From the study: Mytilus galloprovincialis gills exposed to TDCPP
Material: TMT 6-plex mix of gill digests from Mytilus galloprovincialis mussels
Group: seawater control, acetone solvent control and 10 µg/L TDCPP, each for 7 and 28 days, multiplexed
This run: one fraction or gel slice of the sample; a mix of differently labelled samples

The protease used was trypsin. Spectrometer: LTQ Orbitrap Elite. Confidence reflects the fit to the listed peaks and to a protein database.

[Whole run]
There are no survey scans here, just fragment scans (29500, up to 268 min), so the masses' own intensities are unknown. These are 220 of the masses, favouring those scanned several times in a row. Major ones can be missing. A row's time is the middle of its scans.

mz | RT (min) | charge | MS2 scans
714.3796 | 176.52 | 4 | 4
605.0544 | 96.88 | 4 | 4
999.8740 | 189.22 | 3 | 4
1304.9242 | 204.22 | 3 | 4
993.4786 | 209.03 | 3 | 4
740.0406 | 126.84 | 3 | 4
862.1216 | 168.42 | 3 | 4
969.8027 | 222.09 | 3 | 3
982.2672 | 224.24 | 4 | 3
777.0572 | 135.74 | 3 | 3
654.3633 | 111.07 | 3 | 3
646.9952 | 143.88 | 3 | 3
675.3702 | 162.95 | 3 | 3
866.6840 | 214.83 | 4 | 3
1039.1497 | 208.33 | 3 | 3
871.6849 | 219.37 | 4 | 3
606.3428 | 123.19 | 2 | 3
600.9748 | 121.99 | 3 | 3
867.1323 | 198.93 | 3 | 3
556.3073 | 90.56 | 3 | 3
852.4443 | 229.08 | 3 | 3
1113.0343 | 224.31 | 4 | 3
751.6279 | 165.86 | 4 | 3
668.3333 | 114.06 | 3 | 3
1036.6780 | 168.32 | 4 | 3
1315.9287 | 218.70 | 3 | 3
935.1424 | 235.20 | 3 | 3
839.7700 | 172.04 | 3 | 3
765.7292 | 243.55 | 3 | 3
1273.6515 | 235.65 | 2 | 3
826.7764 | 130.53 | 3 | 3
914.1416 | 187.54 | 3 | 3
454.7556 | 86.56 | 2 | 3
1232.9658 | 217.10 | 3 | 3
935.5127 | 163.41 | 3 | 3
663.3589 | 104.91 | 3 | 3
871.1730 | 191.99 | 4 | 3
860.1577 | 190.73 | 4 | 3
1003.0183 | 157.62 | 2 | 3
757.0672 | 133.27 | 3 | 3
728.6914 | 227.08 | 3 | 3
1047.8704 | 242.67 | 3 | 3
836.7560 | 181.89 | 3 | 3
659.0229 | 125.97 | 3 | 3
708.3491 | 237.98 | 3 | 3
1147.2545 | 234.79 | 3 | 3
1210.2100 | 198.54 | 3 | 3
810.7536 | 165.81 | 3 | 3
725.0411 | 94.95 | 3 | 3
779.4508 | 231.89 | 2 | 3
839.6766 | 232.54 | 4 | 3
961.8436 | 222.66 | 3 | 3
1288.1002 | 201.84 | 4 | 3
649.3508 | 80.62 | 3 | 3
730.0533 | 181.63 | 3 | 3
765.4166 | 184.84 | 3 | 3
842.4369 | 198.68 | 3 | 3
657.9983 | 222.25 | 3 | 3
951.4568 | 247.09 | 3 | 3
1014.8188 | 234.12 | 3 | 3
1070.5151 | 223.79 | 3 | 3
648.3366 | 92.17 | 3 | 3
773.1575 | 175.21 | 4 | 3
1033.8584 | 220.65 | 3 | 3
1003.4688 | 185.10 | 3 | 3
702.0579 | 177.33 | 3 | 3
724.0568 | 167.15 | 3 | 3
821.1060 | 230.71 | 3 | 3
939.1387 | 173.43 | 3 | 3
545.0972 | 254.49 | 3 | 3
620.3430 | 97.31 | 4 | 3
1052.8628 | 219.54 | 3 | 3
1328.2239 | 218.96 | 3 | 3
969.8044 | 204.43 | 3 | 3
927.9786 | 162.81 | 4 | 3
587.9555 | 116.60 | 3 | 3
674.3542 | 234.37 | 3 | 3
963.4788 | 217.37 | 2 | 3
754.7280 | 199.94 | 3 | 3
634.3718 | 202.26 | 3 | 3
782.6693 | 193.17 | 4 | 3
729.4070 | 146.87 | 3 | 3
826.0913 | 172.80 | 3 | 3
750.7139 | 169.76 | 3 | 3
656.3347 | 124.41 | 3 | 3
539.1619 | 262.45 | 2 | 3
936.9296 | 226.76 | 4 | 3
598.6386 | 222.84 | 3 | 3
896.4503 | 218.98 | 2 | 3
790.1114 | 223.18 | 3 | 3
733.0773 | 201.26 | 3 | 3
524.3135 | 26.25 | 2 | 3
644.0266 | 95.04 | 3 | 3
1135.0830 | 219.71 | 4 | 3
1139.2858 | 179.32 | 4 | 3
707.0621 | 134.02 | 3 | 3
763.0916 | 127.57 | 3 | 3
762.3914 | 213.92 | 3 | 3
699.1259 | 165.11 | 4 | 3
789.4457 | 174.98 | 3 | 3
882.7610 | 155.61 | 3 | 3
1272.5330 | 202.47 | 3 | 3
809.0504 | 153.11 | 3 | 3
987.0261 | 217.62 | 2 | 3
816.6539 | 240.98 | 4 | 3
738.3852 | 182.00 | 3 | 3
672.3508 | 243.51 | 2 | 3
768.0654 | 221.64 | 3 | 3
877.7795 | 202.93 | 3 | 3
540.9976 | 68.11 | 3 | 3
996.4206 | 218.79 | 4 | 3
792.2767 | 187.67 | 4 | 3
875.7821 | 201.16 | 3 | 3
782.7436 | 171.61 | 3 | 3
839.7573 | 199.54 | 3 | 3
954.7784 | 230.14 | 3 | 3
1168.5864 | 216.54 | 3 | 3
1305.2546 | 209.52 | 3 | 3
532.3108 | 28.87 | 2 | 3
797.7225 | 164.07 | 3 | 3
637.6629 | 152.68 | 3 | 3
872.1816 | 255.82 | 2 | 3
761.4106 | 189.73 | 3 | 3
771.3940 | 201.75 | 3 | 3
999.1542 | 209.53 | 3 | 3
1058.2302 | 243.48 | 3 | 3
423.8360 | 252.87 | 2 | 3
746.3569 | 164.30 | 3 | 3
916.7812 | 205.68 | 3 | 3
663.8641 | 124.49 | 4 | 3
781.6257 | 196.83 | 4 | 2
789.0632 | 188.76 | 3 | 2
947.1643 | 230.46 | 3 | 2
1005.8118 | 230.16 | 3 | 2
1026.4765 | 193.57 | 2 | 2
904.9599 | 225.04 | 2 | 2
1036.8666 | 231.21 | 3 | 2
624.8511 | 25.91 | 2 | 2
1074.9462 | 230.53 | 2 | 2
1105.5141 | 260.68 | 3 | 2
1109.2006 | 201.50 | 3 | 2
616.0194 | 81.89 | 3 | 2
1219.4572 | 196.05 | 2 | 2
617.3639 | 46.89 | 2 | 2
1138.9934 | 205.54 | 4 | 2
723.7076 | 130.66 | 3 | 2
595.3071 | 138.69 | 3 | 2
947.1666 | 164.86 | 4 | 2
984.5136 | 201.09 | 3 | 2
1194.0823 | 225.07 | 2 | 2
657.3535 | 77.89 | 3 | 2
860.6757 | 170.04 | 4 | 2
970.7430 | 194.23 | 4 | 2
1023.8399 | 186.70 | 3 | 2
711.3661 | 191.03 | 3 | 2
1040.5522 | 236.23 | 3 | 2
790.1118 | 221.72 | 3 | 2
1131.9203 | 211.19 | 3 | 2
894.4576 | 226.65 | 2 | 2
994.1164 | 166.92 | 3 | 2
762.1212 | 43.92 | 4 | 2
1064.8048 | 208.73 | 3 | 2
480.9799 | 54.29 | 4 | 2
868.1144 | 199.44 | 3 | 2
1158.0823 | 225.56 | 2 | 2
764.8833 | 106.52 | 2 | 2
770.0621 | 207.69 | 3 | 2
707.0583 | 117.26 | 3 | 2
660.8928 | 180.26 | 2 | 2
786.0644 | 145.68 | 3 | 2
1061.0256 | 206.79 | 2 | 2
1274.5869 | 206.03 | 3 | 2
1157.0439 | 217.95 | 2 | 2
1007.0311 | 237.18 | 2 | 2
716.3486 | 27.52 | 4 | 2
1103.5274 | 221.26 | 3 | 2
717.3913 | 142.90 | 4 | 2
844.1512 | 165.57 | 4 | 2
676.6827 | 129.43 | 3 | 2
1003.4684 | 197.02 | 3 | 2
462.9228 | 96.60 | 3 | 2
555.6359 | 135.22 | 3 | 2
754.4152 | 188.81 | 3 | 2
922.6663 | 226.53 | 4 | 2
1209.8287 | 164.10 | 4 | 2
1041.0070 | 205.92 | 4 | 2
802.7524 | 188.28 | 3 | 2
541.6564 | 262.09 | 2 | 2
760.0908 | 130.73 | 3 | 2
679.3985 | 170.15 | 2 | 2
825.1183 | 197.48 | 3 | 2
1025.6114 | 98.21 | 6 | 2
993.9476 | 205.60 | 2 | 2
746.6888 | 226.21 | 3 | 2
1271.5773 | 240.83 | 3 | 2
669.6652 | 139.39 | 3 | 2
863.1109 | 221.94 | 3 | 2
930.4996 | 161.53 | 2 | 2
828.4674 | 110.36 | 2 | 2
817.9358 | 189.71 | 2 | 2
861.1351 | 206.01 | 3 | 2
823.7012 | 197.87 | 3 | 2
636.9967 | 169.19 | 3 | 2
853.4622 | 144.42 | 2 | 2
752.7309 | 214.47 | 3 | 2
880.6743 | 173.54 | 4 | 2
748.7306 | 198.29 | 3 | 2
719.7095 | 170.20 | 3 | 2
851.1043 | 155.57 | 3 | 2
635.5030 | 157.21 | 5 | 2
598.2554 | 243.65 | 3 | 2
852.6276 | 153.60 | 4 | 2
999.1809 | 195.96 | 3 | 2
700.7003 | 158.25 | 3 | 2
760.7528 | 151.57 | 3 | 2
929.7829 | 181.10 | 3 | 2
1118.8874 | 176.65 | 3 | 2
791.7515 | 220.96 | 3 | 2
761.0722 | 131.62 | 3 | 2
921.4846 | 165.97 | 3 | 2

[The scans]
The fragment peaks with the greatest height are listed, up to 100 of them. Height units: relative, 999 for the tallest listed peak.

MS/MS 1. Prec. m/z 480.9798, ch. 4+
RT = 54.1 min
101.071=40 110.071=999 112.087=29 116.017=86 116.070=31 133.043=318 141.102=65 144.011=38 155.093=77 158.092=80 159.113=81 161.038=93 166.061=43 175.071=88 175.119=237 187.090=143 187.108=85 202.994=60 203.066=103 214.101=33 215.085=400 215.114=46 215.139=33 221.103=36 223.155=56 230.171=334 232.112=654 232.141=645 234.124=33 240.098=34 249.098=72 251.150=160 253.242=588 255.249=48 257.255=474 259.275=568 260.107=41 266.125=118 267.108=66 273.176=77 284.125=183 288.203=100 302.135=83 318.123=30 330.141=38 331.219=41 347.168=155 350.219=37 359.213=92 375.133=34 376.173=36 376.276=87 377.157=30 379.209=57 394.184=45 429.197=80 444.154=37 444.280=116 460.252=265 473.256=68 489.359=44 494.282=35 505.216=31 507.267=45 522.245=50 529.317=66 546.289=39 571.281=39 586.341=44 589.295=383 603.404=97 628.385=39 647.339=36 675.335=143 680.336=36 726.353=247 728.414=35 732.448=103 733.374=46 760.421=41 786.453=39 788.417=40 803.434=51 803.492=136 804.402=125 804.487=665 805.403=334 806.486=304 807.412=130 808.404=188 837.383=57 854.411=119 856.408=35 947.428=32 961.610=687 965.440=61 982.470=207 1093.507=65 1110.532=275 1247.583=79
Peptide call: C[+57.0215]VDSVLHQQQHEIDGR - 99%
Source protein: RNA-binding protein Musashi (MGAL_10B071074, A0A8B6E2E1)
Fragment ions:
175.12  y1
232.14  y2
347.17  y3
460.25  y4
589.30  y5
726.35  y6
854.41  y7
982.47  y8
1110.53  y9
1247.58  y10
260.11  b2
375.13  b3
158.09  y1-NH3
215.11  y2-NH3
330.14  y3-NH3
571.28  y5-H2O
837.38  y7-NH3
965.44  y8-NH3
1093.51  y9-NH3
444.15  b4-H2O
133.04  a1
232.11  a2
284.13  internal VDS-H2O
302.14  internal VDS
350.22  internal VLH
379.21  internal LHQ
394.18  internal HQQ
507.27  internal LHQQ
522.25  internal HQQQ
101.07  Imm-Q
110.07  Imm-H
112.09  Imm-R-NH3

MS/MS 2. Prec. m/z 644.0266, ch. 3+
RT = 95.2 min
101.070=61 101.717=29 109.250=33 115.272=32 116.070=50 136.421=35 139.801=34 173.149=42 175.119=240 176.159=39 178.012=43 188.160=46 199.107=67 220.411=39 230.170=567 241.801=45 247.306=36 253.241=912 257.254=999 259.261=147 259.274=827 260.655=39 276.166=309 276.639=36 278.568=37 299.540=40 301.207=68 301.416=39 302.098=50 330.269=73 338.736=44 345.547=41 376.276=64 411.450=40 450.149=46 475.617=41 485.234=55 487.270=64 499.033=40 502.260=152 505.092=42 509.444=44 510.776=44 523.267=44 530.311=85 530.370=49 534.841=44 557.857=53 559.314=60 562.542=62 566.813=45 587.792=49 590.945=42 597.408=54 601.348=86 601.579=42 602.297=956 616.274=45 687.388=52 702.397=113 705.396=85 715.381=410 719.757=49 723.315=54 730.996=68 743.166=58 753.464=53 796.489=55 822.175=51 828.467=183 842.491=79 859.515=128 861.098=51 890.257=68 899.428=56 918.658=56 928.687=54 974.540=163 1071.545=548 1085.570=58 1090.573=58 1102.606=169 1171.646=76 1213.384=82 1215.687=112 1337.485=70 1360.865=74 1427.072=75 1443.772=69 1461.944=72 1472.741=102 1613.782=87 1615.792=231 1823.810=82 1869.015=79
Peptide call: [+229.1629]-AGEDLLQDK[+229.1629]PETR - 99%
Source protein: Spectrin beta chain (MGAL_10B079156, A0A8B6DD73)
Fragment ions:
175.12  y1
276.17  y2
502.26  y4
859.52  y5
974.54  y6
1102.61  y7
1215.69  y8
301.21  b1
487.27  b3
602.30  b4
715.38  b5
828.47  b6
1071.55  b8
485.23  y4-NH3
842.49  y5-NH3
1085.57  y7-NH3
687.39  a5
302.10  internal GED
601.35  internal QDK[+229.1629]
101.07  Imm-Q
230.17  tag ion

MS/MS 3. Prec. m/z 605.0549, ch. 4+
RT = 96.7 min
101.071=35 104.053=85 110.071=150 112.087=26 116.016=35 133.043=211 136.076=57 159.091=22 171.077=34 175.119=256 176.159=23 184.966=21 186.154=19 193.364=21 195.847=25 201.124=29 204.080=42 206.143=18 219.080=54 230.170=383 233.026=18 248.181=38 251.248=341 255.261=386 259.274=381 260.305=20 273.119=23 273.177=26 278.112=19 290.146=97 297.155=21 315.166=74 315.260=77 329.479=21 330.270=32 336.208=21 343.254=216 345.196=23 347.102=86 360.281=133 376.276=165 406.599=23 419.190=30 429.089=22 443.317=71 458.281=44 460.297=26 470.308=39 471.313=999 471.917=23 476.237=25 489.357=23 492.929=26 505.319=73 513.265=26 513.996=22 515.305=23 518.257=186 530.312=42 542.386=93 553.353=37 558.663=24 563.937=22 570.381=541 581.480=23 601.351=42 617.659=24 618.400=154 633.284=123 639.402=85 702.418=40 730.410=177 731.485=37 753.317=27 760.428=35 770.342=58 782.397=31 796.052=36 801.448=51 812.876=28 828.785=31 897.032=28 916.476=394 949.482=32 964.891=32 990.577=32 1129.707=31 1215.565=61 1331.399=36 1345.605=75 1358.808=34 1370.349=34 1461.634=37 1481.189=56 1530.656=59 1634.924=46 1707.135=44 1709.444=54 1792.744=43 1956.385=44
Peptide call: [+229.1629]-LQVC[+57.0215]ADMAGDK[+229.1629]HDVEDR - 99%
Source protein: Nesprin-1 (MGAL_10B088968, A0A8B6F2T3)
Fragment ions:
175.12  y1
290.15  y2
419.19  y3
518.26  y4
633.28  y5
770.34  y6
343.25  b1
471.31  b2
570.38  b3
730.41  b4
801.45  b5
916.48  b6
273.12  y2-NH3
753.32  y6-NH3
553.35  b3-NH3
315.26  a1
443.32  a2
542.39  a3
702.42  a4
347.10  internal C[+57.0215]AD
530.31  internal GDK[+229.1629]
601.35  internal AGDK[+229.1629]
101.07  Imm-Q
104.05  Imm-M
110.07  Imm-H
112.09  Imm-R-NH3
133.04  Imm-C(cam)
230.17  tag ion

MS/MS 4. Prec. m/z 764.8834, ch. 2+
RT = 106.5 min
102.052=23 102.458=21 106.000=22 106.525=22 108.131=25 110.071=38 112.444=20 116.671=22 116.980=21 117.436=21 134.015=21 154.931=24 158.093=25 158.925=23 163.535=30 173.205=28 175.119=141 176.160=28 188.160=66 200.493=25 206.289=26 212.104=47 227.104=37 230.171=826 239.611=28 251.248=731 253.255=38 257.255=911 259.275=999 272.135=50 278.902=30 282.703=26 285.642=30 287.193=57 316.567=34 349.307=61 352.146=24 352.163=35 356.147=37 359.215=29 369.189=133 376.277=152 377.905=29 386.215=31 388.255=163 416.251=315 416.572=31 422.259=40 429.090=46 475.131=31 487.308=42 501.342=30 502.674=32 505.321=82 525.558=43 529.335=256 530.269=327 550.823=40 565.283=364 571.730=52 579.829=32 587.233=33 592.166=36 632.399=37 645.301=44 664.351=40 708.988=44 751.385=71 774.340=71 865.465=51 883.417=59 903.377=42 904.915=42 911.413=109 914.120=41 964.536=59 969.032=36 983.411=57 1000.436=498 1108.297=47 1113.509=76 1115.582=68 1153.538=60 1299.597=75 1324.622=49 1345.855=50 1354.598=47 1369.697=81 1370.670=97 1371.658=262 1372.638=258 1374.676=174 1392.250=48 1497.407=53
Peptide call: [+229.1629]-WIPEEDGSPNR - 99%
Source protein: Adducin (MGAL_10B092214, A0A8B6HF54)
Fragment ions:
175.12  y1
386.22  y3
530.27  y5
645.30  y6
774.34  y7
903.38  y8
1000.44  y9
416.25  b1
529.34  b2
158.09  y1-NH3
272.14  y2-NH3
369.19  y3-NH3
983.41  y9-NH3
388.26  a1
501.34  a2
356.15  internal PEE
230.17  tag ion

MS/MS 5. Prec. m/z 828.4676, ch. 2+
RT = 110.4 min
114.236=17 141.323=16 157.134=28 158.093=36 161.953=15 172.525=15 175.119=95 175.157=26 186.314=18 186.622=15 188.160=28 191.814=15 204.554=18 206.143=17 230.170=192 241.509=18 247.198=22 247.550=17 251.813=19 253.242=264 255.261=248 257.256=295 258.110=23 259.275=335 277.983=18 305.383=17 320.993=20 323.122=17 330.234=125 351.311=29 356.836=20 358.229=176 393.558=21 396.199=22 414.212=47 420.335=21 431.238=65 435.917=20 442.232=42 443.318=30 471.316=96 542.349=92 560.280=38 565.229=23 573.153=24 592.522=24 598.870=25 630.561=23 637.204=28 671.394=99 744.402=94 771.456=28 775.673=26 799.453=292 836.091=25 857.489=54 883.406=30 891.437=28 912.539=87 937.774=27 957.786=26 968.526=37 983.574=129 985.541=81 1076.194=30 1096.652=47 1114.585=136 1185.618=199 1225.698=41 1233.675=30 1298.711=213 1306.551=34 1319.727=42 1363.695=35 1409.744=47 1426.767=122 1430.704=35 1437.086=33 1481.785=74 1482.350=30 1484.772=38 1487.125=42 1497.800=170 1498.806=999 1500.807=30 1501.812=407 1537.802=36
Peptide call: [+229.1629]-QLAEQIALEQQR - 99%
Source protein: MICOS complex subunit MIC60 (MGAL_10B032260, A0A8B6F587)
Fragment ions:
175.12  y1
431.24  y3
560.28  y4
744.40  y6
857.49  y7
985.54  y8
1114.59  y9
1185.62  y10
1298.71  y11
358.23  b1
471.32  b2
542.35  b3
671.39  b4
799.45  b5
912.54  b6
983.57  b7
1096.65  b8
1225.70  b9
158.09  y1-NH3
414.21  y3-NH3
968.53  y8-NH3
330.23  a1
443.32  a2
771.46  a5
442.23  internal LAEQ
230.17  tag ion

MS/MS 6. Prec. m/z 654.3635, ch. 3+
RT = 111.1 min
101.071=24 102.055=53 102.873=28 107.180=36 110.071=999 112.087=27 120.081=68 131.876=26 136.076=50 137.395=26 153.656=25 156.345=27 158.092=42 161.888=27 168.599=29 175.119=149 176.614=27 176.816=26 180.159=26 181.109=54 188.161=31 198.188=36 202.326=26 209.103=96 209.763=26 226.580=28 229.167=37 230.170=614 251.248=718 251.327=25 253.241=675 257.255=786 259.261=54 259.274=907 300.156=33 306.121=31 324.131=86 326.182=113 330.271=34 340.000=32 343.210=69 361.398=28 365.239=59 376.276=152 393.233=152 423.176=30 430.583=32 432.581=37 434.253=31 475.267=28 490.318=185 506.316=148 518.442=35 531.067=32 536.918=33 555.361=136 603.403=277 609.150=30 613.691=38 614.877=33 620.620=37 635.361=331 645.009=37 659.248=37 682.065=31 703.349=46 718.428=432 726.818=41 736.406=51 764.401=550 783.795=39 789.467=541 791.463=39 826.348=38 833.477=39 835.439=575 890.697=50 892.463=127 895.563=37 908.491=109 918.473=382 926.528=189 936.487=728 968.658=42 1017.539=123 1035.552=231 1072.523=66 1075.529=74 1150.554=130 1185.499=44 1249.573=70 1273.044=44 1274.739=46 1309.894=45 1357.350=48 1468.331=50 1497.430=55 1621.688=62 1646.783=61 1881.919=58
Peptide call: [+229.1629]-YIEEATVHADLNK[+229.1629] - 99%
Source protein: Cytoplasmic FMR1-interacting protein (MGAL_10B046681, A0A8B6F6V8)
Fragment ions:
376.28  y1
490.32  y2
603.40  y3
718.43  y4
789.47  y5
926.53  y6
393.23  b1
506.32  b2
635.36  b3
764.40  b4
835.44  b5
936.49  b6
1035.55  b7
918.47  b6-H2O
1017.54  b7-H2O
365.24  a1
736.41  a4
908.49  a6
181.11  internal HA-CO
209.10  internal HA
300.16  internal ADL
324.13  internal HAD
102.06  Imm-E
110.07  Imm-H
136.08  Imm-Y
230.17  tag ion

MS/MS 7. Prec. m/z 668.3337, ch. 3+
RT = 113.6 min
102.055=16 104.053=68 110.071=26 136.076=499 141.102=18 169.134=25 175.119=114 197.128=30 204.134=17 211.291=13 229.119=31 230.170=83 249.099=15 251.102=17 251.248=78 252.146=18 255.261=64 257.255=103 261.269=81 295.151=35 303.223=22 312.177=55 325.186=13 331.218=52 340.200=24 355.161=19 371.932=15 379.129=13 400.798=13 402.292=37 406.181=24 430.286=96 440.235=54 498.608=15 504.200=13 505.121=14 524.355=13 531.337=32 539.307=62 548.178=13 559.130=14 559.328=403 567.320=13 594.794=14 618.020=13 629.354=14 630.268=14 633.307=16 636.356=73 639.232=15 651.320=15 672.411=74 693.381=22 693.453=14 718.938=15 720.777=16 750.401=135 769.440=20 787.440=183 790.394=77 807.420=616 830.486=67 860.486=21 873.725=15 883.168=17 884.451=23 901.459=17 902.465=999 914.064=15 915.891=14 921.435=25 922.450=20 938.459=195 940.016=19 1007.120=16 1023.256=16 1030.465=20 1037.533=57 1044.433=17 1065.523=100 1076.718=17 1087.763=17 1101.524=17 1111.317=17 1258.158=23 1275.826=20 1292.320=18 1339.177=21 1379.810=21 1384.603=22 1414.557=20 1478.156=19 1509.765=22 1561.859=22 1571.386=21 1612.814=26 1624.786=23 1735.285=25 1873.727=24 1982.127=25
Peptide call: [+229.1629]-TVELDDYMGGGPVQHR - 99%
Source protein: Advillin (MGAL_10B091153, A0A8B6C281)
Fragment ions:
175.12  y1
312.18  y2
440.24  y3
539.31  y4
636.36  y5
693.38  y6
750.40  y7
807.42  y8
938.46  y9
1101.52  y10
331.22  b1
430.29  b2
559.33  b3
672.41  b4
787.44  b5
902.47  b6
1065.52  b7
295.15  y2-NH3
790.39  y8-NH3
921.44  y9-NH3
884.45  b6-H2O
303.22  a1
402.29  a2
531.34  a3
1037.53  a7
169.13  internal PV-CO
197.13  internal PV
229.12  internal VE
325.19  internal PVQ
102.06  Imm-E
104.05  Imm-M
110.07  Imm-H
136.08  Imm-Y
230.17  tag ion

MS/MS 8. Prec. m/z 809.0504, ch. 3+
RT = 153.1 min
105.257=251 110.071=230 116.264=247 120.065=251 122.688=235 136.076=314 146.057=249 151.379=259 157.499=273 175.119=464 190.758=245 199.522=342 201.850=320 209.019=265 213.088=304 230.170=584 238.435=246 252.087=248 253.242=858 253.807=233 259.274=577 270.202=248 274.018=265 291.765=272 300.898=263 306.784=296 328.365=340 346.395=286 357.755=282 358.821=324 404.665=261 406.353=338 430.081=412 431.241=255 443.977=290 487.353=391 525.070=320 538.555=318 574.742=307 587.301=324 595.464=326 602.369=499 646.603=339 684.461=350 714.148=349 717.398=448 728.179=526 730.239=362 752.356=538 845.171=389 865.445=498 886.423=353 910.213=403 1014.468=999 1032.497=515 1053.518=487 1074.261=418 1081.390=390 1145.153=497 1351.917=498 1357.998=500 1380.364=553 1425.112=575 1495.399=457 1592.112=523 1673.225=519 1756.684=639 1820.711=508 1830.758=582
Peptide call: [+229.1629]-FFSSNSDTEQTSLGEYVER - 90%
Source protein: Heat shock protein 90kDa beta (MGAL_10B072105, A0A8B6BR27)
Fragment ions:
175.12  y1
752.36  y6
865.45  y7
1053.52  y9
1014.47  b7
136.08  Imm-Y
230.17  tag ion

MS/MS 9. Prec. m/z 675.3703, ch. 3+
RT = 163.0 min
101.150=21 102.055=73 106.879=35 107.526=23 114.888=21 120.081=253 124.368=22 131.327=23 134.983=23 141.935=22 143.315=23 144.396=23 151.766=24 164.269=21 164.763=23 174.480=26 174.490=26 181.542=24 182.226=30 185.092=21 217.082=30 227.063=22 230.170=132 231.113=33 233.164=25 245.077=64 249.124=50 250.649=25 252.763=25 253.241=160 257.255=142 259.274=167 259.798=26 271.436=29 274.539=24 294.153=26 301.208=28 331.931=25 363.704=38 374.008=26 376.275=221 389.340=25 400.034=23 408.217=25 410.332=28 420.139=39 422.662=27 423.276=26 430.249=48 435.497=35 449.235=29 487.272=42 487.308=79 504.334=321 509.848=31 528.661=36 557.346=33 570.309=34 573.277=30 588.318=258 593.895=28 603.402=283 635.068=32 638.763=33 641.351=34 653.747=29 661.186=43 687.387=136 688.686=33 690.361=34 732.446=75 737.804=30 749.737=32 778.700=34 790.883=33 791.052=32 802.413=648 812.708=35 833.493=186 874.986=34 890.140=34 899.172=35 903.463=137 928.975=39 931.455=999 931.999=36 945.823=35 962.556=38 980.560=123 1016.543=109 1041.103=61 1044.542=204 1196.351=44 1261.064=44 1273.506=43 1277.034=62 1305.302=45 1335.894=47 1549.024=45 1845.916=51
Peptide call: [+229.1629]-AEGTVDEIFTEVQK[+229.1629] - 99%
Source protein: adenylate kinase (MGAL_10B065799, A0A8B6BEU5)
Fragment ions:
376.28  y1
504.33  y2
603.40  y3
732.45  y4
833.49  y5
980.56  y6
301.21  b1
430.25  b2
487.27  b3
588.32  b4
687.39  b5
802.41  b6
931.46  b7
1044.54  b8
487.31  y2-NH3
962.56  y6-H2O
570.31  b4-H2O
903.46  a7
1016.54  a8
217.08  internal DE-CO
231.11  internal FT-H2O
245.08  internal DE
249.12  internal FT
102.06  Imm-E
120.08  Imm-F
230.17  tag ion

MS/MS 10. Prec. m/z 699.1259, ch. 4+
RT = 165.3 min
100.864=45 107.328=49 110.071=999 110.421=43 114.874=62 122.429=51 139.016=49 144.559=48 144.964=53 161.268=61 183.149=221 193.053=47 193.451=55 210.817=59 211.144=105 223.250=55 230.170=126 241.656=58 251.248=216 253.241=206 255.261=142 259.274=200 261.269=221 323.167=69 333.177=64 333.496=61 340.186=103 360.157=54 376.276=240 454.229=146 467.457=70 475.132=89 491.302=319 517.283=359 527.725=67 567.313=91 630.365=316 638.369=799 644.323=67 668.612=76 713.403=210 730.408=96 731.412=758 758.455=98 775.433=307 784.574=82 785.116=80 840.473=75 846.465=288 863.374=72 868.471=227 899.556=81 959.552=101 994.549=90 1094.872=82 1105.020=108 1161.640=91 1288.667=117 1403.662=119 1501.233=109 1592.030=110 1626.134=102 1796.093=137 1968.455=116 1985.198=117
Peptide call: [+229.1629]-SAELTHPIENIAAEEIAHFDK[+229.1629] - 99%
Source protein: Putative C1q domain containing protein MgC1q6 (MgC1q6, F0V443)
Fragment ions:
376.28  y1
491.30  y2
638.37  y3
775.43  y4
846.47  y5
959.55  y6
1288.67  y9
517.28  b3
630.37  b4
731.41  b5
868.47  b6
713.40  b5-H2O
840.47  a6
183.15  internal PI-CO
211.14  internal PI
340.19  internal PIE
454.23  internal PIEN
567.31  internal PIENI
110.07  Imm-H
230.17  tag ion

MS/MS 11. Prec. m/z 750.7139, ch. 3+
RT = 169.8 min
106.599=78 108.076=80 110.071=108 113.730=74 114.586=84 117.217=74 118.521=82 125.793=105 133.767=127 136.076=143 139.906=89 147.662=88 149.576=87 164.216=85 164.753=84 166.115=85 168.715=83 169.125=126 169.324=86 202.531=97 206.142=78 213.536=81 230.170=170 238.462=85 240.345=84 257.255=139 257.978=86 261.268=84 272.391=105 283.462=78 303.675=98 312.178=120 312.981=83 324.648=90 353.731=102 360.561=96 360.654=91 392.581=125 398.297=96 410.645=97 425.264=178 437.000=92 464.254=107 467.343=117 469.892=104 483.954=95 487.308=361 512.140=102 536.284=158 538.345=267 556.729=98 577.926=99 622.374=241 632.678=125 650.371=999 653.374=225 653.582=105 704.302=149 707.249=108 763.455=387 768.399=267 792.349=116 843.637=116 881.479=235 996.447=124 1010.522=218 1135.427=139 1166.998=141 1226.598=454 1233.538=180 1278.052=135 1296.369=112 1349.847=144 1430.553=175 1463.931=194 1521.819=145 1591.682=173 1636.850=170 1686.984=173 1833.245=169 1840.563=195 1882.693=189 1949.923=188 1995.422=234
Peptide call: [+229.1629]-SLGYLTC[+57.0215]SEELDDILHR - 99%
Source protein: Calmodulin (MGAL_10B081745, A0A8B6DEW6)
Fragment ions:
312.18  y2
425.26  y3
538.35  y4
653.37  y5
768.40  y6
881.48  y7
1010.52  y8
1226.60  y10
487.31  b3
650.37  b4
763.46  b5
622.37  a4
110.07  Imm-H
136.08  Imm-Y
230.17  tag ion

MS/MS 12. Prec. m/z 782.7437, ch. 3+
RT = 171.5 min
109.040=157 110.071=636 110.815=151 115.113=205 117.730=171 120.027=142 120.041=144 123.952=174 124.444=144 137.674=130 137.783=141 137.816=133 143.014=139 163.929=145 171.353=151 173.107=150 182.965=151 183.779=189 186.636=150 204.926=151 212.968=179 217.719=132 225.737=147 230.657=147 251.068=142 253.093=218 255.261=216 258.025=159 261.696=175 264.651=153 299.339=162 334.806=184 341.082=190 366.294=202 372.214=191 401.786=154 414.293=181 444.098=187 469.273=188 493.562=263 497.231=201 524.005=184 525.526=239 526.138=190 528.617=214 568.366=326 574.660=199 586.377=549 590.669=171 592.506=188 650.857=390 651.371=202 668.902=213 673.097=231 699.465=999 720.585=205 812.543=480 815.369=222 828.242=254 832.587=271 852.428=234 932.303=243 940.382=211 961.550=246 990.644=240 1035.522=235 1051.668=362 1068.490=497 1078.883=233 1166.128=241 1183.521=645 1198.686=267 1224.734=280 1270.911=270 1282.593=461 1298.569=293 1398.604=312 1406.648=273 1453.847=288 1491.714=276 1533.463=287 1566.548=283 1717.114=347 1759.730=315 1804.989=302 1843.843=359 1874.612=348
Peptide call: [+229.1629]-LAATLIHDVDSEYNVETAR - 90%
Source protein: Tripartite motif-containing protein 2/3 (MGAL_10B088142, A0A8B6EQ81)
Fragment ions:
852.43  y7
1068.49  y9
1183.52  y10
1282.59  y11
414.29  b2
586.38  b4
699.47  b5
812.54  b6
815.37  y14-H2O(2+)
568.37  b4-H2O
110.07  Imm-H

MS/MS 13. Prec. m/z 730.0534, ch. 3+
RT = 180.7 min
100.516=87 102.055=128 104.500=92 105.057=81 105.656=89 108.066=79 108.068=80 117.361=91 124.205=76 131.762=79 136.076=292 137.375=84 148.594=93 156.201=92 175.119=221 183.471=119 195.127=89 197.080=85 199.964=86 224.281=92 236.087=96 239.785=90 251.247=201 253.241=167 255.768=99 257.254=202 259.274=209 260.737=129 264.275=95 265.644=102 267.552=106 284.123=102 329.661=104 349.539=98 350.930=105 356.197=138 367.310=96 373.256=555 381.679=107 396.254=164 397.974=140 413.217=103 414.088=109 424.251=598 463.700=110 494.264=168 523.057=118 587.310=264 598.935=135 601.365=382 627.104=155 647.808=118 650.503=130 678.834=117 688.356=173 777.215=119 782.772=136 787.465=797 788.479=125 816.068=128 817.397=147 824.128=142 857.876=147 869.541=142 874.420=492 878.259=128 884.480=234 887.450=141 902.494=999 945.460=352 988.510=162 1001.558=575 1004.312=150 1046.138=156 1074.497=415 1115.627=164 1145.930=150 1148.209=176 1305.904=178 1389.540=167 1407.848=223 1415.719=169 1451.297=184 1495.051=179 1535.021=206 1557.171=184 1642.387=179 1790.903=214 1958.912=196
Peptide call: [+229.1629]-GHYTEGAELVDSVLDVVR - 99%
Source protein: Tubulin beta chain (MGAL_10B065237, A0A8B6EYF6)
Fragment ions:
175.12  y1
373.26  y3
601.37  y5
787.47  y7
902.49  y8
1001.56  y9
424.25  b2
587.31  b3
688.36  b4
817.40  b5
874.42  b6
945.46  b7
1074.50  b8
884.48  y8-H2O
396.25  a2
102.06  Imm-E
136.08  Imm-Y

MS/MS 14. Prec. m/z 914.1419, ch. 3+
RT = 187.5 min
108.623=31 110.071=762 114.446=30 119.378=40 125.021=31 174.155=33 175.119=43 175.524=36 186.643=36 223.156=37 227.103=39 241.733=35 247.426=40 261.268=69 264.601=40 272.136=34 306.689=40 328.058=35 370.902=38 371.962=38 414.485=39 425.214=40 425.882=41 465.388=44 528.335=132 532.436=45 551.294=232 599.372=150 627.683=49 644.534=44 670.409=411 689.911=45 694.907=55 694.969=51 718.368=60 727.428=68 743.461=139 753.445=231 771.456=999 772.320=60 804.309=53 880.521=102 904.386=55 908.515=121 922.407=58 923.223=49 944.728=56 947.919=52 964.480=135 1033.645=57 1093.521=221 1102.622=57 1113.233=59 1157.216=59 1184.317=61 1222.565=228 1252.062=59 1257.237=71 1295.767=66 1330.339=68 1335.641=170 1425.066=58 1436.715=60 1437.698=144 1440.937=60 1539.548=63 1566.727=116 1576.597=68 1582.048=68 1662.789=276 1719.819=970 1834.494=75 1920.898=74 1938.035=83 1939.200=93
Peptide call: [+229.1629]-ANLAATHIGPETLEEAVQDYVNR - 99%
Source protein: Mitochondria-eating protein (MGAL_10B062351, A0A8B6E8G2)
Fragment ions:
175.12  y1
551.29  y4
964.48  y8
1093.52  y9
1222.57  y10
1662.79  y14
1719.82  y15
528.34  b3
599.37  b4
670.41  b5
771.46  b6
908.52  b7
272.14  y2-NH3
753.45  b6-H2O
743.46  a6
880.52  a7
227.10  internal PE
110.07  Imm-H

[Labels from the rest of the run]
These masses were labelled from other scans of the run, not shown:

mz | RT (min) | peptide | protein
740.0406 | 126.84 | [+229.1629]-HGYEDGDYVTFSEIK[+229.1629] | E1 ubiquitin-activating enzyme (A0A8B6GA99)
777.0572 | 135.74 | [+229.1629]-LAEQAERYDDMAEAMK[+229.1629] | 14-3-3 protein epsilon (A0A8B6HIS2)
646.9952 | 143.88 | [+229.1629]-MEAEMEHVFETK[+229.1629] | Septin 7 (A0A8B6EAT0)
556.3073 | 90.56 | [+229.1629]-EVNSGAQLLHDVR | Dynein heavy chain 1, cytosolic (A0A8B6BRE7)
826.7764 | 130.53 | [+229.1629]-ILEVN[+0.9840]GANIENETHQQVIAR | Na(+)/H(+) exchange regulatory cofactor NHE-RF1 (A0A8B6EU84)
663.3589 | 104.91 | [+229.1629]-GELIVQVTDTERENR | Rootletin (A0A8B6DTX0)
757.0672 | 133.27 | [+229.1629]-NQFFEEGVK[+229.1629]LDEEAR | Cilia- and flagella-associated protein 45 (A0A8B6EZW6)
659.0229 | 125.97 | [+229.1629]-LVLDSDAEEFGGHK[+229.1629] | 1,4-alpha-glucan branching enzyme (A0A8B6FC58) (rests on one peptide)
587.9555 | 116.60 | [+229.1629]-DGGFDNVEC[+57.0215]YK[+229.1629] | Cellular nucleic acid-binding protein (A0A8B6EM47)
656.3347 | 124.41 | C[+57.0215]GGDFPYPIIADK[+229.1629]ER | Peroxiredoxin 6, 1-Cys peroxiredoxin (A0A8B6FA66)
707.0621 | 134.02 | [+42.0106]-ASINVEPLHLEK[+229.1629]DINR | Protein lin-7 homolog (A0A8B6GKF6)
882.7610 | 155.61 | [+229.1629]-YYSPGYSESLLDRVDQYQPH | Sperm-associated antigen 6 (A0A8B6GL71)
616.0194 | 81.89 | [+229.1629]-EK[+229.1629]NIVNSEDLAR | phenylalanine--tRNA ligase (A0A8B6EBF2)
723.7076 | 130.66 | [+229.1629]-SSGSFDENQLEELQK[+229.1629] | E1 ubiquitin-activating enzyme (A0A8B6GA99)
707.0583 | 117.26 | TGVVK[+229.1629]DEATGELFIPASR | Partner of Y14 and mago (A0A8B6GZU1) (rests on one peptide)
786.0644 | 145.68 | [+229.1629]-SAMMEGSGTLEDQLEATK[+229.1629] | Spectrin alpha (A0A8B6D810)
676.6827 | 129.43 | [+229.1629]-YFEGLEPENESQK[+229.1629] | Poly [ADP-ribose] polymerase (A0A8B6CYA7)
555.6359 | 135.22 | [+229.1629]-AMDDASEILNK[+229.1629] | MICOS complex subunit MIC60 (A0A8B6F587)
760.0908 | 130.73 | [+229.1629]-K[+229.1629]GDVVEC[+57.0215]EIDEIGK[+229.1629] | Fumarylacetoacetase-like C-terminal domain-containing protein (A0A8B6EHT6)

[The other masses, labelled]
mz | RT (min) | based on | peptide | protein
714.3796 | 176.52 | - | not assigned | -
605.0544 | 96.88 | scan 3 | [+229.1629]-LQVC[+57.0215]ADMAGDK[+229.1629]HDVEDR | Nesprin-1 (A0A8B6F2T3)
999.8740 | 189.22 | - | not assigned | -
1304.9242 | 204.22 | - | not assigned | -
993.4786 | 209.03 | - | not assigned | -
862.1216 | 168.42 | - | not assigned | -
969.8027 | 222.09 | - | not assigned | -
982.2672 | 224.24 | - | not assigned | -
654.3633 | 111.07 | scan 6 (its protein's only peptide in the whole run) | [+229.1629]-YIEEATVHADLNK[+229.1629] | Cytoplasmic FMR1-interacting protein (A0A8B6F6V8) (rests on one peptide)
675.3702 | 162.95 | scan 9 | [+229.1629]-AEGTVDEIFTEVQK[+229.1629] | adenylate kinase (A0A8B6BEU5)
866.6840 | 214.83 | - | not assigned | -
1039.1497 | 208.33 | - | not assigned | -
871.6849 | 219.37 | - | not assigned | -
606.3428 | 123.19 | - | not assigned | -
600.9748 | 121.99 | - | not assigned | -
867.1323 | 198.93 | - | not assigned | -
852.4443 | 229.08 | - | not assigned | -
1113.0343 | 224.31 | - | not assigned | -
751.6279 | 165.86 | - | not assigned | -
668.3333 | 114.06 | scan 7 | [+229.1629]-TVELDDYMGGGPVQHR | Advillin (A0A8B6C281)
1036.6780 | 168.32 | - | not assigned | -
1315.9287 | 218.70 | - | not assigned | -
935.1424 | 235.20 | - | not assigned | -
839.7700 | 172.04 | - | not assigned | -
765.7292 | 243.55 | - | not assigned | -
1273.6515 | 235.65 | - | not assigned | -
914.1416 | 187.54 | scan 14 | [+229.1629]-ANLAATHIGPETLEEAVQDYVNR | Mitochondria-eating protein (A0A8B6E8G2)
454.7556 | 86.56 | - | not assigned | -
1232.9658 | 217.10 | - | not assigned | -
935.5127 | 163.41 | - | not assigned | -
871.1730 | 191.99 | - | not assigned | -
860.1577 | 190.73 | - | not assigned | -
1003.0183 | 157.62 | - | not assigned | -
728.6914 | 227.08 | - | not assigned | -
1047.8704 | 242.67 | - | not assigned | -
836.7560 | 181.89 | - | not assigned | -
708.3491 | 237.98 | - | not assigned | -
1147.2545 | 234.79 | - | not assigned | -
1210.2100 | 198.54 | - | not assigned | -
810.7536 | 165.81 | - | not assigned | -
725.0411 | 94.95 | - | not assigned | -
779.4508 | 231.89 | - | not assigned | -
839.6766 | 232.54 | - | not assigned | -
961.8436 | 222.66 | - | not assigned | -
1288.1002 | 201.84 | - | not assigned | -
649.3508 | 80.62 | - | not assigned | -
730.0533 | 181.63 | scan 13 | [+229.1629]-GHYTEGAELVDSVLDVVR | Tubulin beta chain (A0A8B6EYF6)
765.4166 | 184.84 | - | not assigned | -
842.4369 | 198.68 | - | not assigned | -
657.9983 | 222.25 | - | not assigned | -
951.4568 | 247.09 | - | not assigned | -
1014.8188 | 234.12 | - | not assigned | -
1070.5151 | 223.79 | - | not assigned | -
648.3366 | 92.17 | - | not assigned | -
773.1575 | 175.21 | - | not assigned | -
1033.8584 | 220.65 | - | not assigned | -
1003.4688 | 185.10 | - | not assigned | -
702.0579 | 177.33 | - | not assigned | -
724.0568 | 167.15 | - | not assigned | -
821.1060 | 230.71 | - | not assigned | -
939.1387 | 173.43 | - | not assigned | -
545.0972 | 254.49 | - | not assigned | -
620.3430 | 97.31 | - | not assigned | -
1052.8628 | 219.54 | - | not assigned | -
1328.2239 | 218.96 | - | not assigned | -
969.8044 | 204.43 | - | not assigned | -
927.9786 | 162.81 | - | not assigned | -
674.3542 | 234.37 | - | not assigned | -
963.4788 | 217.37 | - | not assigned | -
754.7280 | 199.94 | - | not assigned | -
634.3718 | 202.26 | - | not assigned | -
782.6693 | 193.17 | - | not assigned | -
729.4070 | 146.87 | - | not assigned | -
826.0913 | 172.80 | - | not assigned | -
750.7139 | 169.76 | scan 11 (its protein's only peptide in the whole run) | [+229.1629]-SLGYLTC[+57.0215]SEELDDILHR | Calmodulin (A0A8B6DEW6) (rests on one peptide)
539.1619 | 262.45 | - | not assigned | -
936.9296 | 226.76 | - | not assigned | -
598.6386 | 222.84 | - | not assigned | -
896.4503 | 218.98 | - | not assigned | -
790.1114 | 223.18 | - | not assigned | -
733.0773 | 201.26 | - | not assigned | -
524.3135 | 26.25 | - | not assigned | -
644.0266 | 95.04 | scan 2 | [+229.1629]-AGEDLLQDK[+229.1629]PETR | Spectrin beta chain (A0A8B6DD73)
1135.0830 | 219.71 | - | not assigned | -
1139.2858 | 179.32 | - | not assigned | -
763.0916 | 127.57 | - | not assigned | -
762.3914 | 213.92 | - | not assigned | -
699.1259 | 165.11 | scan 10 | [+229.1629]-SAELTHPIENIAAEEIAHFDK[+229.1629] | MgC1q6
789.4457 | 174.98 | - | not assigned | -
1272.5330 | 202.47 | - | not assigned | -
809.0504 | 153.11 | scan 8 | [+229.1629]-FFSSNSDTEQTSLGEYVER | Heat shock protein 90kDa beta (A0A8B6BR27)
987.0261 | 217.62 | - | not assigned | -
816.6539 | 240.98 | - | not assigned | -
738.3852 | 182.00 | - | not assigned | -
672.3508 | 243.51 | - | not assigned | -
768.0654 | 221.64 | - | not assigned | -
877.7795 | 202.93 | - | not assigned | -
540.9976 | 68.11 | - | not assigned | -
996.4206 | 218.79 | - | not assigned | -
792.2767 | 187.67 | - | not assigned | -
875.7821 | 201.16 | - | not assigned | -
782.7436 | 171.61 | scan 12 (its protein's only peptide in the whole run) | [+229.1629]-LAATLIHDVDSEYNVETAR | Tripartite motif-containing protein 2/3 (A0A8B6EQ81) (rests on one peptide)
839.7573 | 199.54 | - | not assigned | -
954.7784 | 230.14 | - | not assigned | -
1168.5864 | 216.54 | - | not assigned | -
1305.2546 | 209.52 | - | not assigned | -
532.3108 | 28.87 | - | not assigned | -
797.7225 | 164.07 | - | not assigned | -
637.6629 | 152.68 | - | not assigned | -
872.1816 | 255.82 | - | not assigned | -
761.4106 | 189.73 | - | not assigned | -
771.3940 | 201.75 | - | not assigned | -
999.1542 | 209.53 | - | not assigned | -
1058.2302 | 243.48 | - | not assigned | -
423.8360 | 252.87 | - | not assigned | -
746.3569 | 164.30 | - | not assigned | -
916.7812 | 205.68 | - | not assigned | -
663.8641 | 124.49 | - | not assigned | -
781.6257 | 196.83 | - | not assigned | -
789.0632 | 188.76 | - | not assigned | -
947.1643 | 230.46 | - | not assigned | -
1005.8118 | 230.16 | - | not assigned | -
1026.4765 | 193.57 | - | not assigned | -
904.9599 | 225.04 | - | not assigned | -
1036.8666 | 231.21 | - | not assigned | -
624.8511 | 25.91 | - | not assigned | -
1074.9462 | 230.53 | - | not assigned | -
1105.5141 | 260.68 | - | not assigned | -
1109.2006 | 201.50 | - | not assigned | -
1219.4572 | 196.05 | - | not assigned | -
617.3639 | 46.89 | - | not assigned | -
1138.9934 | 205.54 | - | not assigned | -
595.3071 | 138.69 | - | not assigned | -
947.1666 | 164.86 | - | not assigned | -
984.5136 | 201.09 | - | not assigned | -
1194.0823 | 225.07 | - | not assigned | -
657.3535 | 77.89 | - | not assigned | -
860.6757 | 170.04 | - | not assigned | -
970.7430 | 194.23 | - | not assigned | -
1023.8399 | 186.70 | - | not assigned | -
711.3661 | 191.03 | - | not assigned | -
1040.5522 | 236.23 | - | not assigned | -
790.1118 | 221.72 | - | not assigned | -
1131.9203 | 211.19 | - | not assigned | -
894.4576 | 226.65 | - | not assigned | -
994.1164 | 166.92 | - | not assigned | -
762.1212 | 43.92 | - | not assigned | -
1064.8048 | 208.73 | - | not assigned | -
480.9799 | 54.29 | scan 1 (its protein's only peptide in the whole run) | C[+57.0215]VDSVLHQQQHEIDGR | RNA-binding protein Musashi (A0A8B6E2E1) (rests on one peptide)
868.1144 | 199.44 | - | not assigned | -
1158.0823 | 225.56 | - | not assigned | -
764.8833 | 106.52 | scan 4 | [+229.1629]-WIPEEDGSPNR | Adducin (A0A8B6HF54)
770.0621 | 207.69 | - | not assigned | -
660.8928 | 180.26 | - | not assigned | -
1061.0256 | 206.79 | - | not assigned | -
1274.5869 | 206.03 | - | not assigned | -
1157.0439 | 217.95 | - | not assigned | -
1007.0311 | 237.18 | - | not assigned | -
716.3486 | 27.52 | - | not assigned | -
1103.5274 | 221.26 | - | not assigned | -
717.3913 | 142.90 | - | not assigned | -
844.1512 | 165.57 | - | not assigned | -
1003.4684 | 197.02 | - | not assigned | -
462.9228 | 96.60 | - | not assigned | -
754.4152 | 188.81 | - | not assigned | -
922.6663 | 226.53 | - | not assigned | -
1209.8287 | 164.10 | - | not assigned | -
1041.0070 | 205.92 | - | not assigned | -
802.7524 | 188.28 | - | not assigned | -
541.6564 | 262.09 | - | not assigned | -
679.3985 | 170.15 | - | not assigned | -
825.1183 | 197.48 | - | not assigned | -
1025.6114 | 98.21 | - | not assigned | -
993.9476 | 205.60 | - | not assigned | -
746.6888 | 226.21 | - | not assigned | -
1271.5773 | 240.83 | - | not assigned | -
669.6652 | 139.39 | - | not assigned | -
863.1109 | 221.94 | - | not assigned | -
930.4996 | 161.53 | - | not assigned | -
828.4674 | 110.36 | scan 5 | [+229.1629]-QLAEQIALEQQR | MICOS complex subunit MIC60 (A0A8B6F587)
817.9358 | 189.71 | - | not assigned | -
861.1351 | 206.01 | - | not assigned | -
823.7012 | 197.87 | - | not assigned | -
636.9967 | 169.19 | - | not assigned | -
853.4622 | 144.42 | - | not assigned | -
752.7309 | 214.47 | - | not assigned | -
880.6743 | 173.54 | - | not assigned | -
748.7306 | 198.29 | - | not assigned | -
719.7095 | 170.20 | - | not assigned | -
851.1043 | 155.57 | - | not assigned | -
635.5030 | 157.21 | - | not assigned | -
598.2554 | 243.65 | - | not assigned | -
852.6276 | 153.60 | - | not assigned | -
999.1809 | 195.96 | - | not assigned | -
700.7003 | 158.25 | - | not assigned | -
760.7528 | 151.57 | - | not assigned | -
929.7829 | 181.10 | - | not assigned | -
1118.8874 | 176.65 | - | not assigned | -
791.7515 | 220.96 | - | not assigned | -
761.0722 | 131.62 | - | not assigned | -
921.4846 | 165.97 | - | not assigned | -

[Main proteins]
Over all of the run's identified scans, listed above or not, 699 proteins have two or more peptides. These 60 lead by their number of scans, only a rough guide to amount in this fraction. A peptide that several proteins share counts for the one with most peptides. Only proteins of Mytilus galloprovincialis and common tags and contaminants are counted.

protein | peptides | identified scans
Rootletin (MGAL_10B030738, A0A8B6DTX0) | 58 | 73
Tubulin beta chain (MGAL_10B065237, A0A8B6EYF6) | 15 | 55
Myosin heavy chain (MGAL_10B062845, A0A8B6EPW8) | 34 | 44
Myosin heavy chain (MHC, Q9U0S7) | 28 | 36
Actin (MGAL_10B092169A, A0A8B6GYR0) | 11 | 35
Spectrin alpha (MGAL_10B045158, A0A8B6D810) | 28 | 33
Uncharacterized protein (MGAL_10B077567, A0A8B6HIV7) | 27 | 32
Tropomyosin (P91958) | 19 | 26
Putative C1q domain containing protein MgC1q6 (MgC1q6, F0V443) | 8 | 25
SCO-spondin (MGAL_10B040589, A0A8B6DPQ0) | 17 | 24
Collagen, type VI, alpha (MGAL_10B022863, A0A8B6H779) | 19 | 22
Paramyosin (O96064) | 18 | 21
Na(+)/H(+) exchange regulatory cofactor NHE-RF1 (MGAL_10B090183, A0A8B6EU84) | 10 | 21
Calponin-homology (CH) domain-containing protein (MGAL_10B092334B, A0A8B6CDM1) | 18 | 20
Dynein heavy chain, axonemal (MGAL_10B063050, A0A8B6DPS1) | 19 | 19
Heat shock protein 90kDa beta (MGAL_10B072105, A0A8B6BR27) | 13 | 18
Major vault protein (MGAL_10B062589, A0A8B6C847) | 13 | 18
Uncharacterized protein (MGAL_10B054671, A0A8B6E647) | 17 | 17
Endoplasmic reticulum chaperone BIP (MGAL_10B043700, A0A8B6DZ82) | 14 | 17
Tektin (MGAL_10B026084, A0A8B6GHQ1) | 13 | 17
Heat shock 70kDa protein 1/8 (MGAL_10B072421, A0A8B6E734) | 12 | 17
Tubulin alpha chain (MGAL_10B003789, A0A8B6G8A7) | 5 | 17
Protein disulfide-isomerase (MGAL_10B011470, A0A8B6EJ02) | 13 | 16
Nesprin-1 (MGAL_10B088968, A0A8B6F2T3) | 13 | 15
Tektin (MGAL_10B089700, A0A8B6FPY5) | 12 | 15
Spectrin beta chain (MGAL_10B079156, A0A8B6DD73) | 12 | 15
Mitochondria-eating protein (MGAL_10B062351, A0A8B6E8G2) | 10 | 15
Advillin (MGAL_10B091153, A0A8B6C281) | 11 | 14
Creatine kinase (MGAL_10B039074, A0A8B6G3F1) | 9 | 14
Actinin alpha (MGAL_10B074205, A0A8B6H3U1) | 8 | 14
Ribosome-binding protein 1 (MGAL_10B058790, A0A8B6CZE9) | 12 | 13
Radixin (MGAL_10B004859, A0A8B6D4L6) | 12 | 13
Tektin (MGAL_10B039022, A0A8B6CY60) | 11 | 13
EF-hand domain-containing family member C2 (MGAL_10B086786, A0A8B6FB46) | 10 | 13
Heat shock protein 90 (hsp90-2, C0Z203) | 9 | 13
Dynein heavy chain, axonemal (MGAL_10B085544, A0A8B6FT09) | 10 | 12
Heparan sulfate proteoglycan 2 (Perlecan) (MGAL_10B082162, A0A8B6H9R0) | 10 | 12
Plastin-3 (MGAL_10B016256, A0A8B6C763) | 8 | 12
Hemicentin (MGAL_10B052986, A0A8B6GHQ6) | 10 | 11
Golgin subfamily B member 1 (MGAL_10B045670, A0A8B6HSS0) | 10 | 11
EF-hand domain-containing protein (MGAL_10B074860, A0A8B6GHU1) | 9 | 11
ATP synthase subunit alpha (MGAL_10B056553, A0A8B6CRC1) | 8 | 11
Keratin, type II cytoskeletal 1 (KRT1, P04264, Homo sapiens), a common contaminant | 7 | 11
Actin-modulator (MGAL_10B082711, A0A8B6HGI4) | 7 | 11
Spectrin beta (MGAL_10B018928, A0A8B6F9T9) | 9 | 10
Tektin (MGAL_10B025588, A0A8B6GPN2) | 9 | 10
Meiosis-specific nuclear structural protein 1 (MGAL_10B002829, A0A8B6FQY4) | 8 | 10
Thymosin beta (MGAL_10B004180, A0A8B6DFA7) | 8 | 10
Transglutaminase-like domain-containing protein (MGAL_10B086807, A0A8B6H439) | 9 | 9
Uncharacterized protein (MGAL_10B061575, A0A8B6EA84) | 9 | 9
ODAD1 central coiled coil region domain-containing protein (MGAL_10B011298, A0A8B6CX54) | 8 | 9
Protein disulfide-isomerase (MGAL_10B041861, A0A8B6G1S8) | 8 | 9
Tektin (MGAL_10B037938, A0A8B6HQ37) | 8 | 9
Dynein heavy chain, axonemal (MGAL_10B002920, A0A8B6BVQ6) | 7 | 9
Cilia- and flagella-associated protein 45 (MGAL_10B036346, A0A8B6EZW6) | 7 | 9
Uncharacterized protein (MGAL_10B087800, A0A8B6HRU8) | 6 | 9
Uncharacterized protein (MGAL_10B067132, A0A8B6CJ24) | 6 | 9
Fibrillin 1 (MGAL_10B036187, A0A8B6GUZ8) | 8 | 8
Cortactin (MGAL_10B060792, A0A8B6BP95) | 8 | 8
Heterogeneous nuclear ribonucleoprotein R (MGAL_10B033442, A0A8B6EPK5) | 8 | 8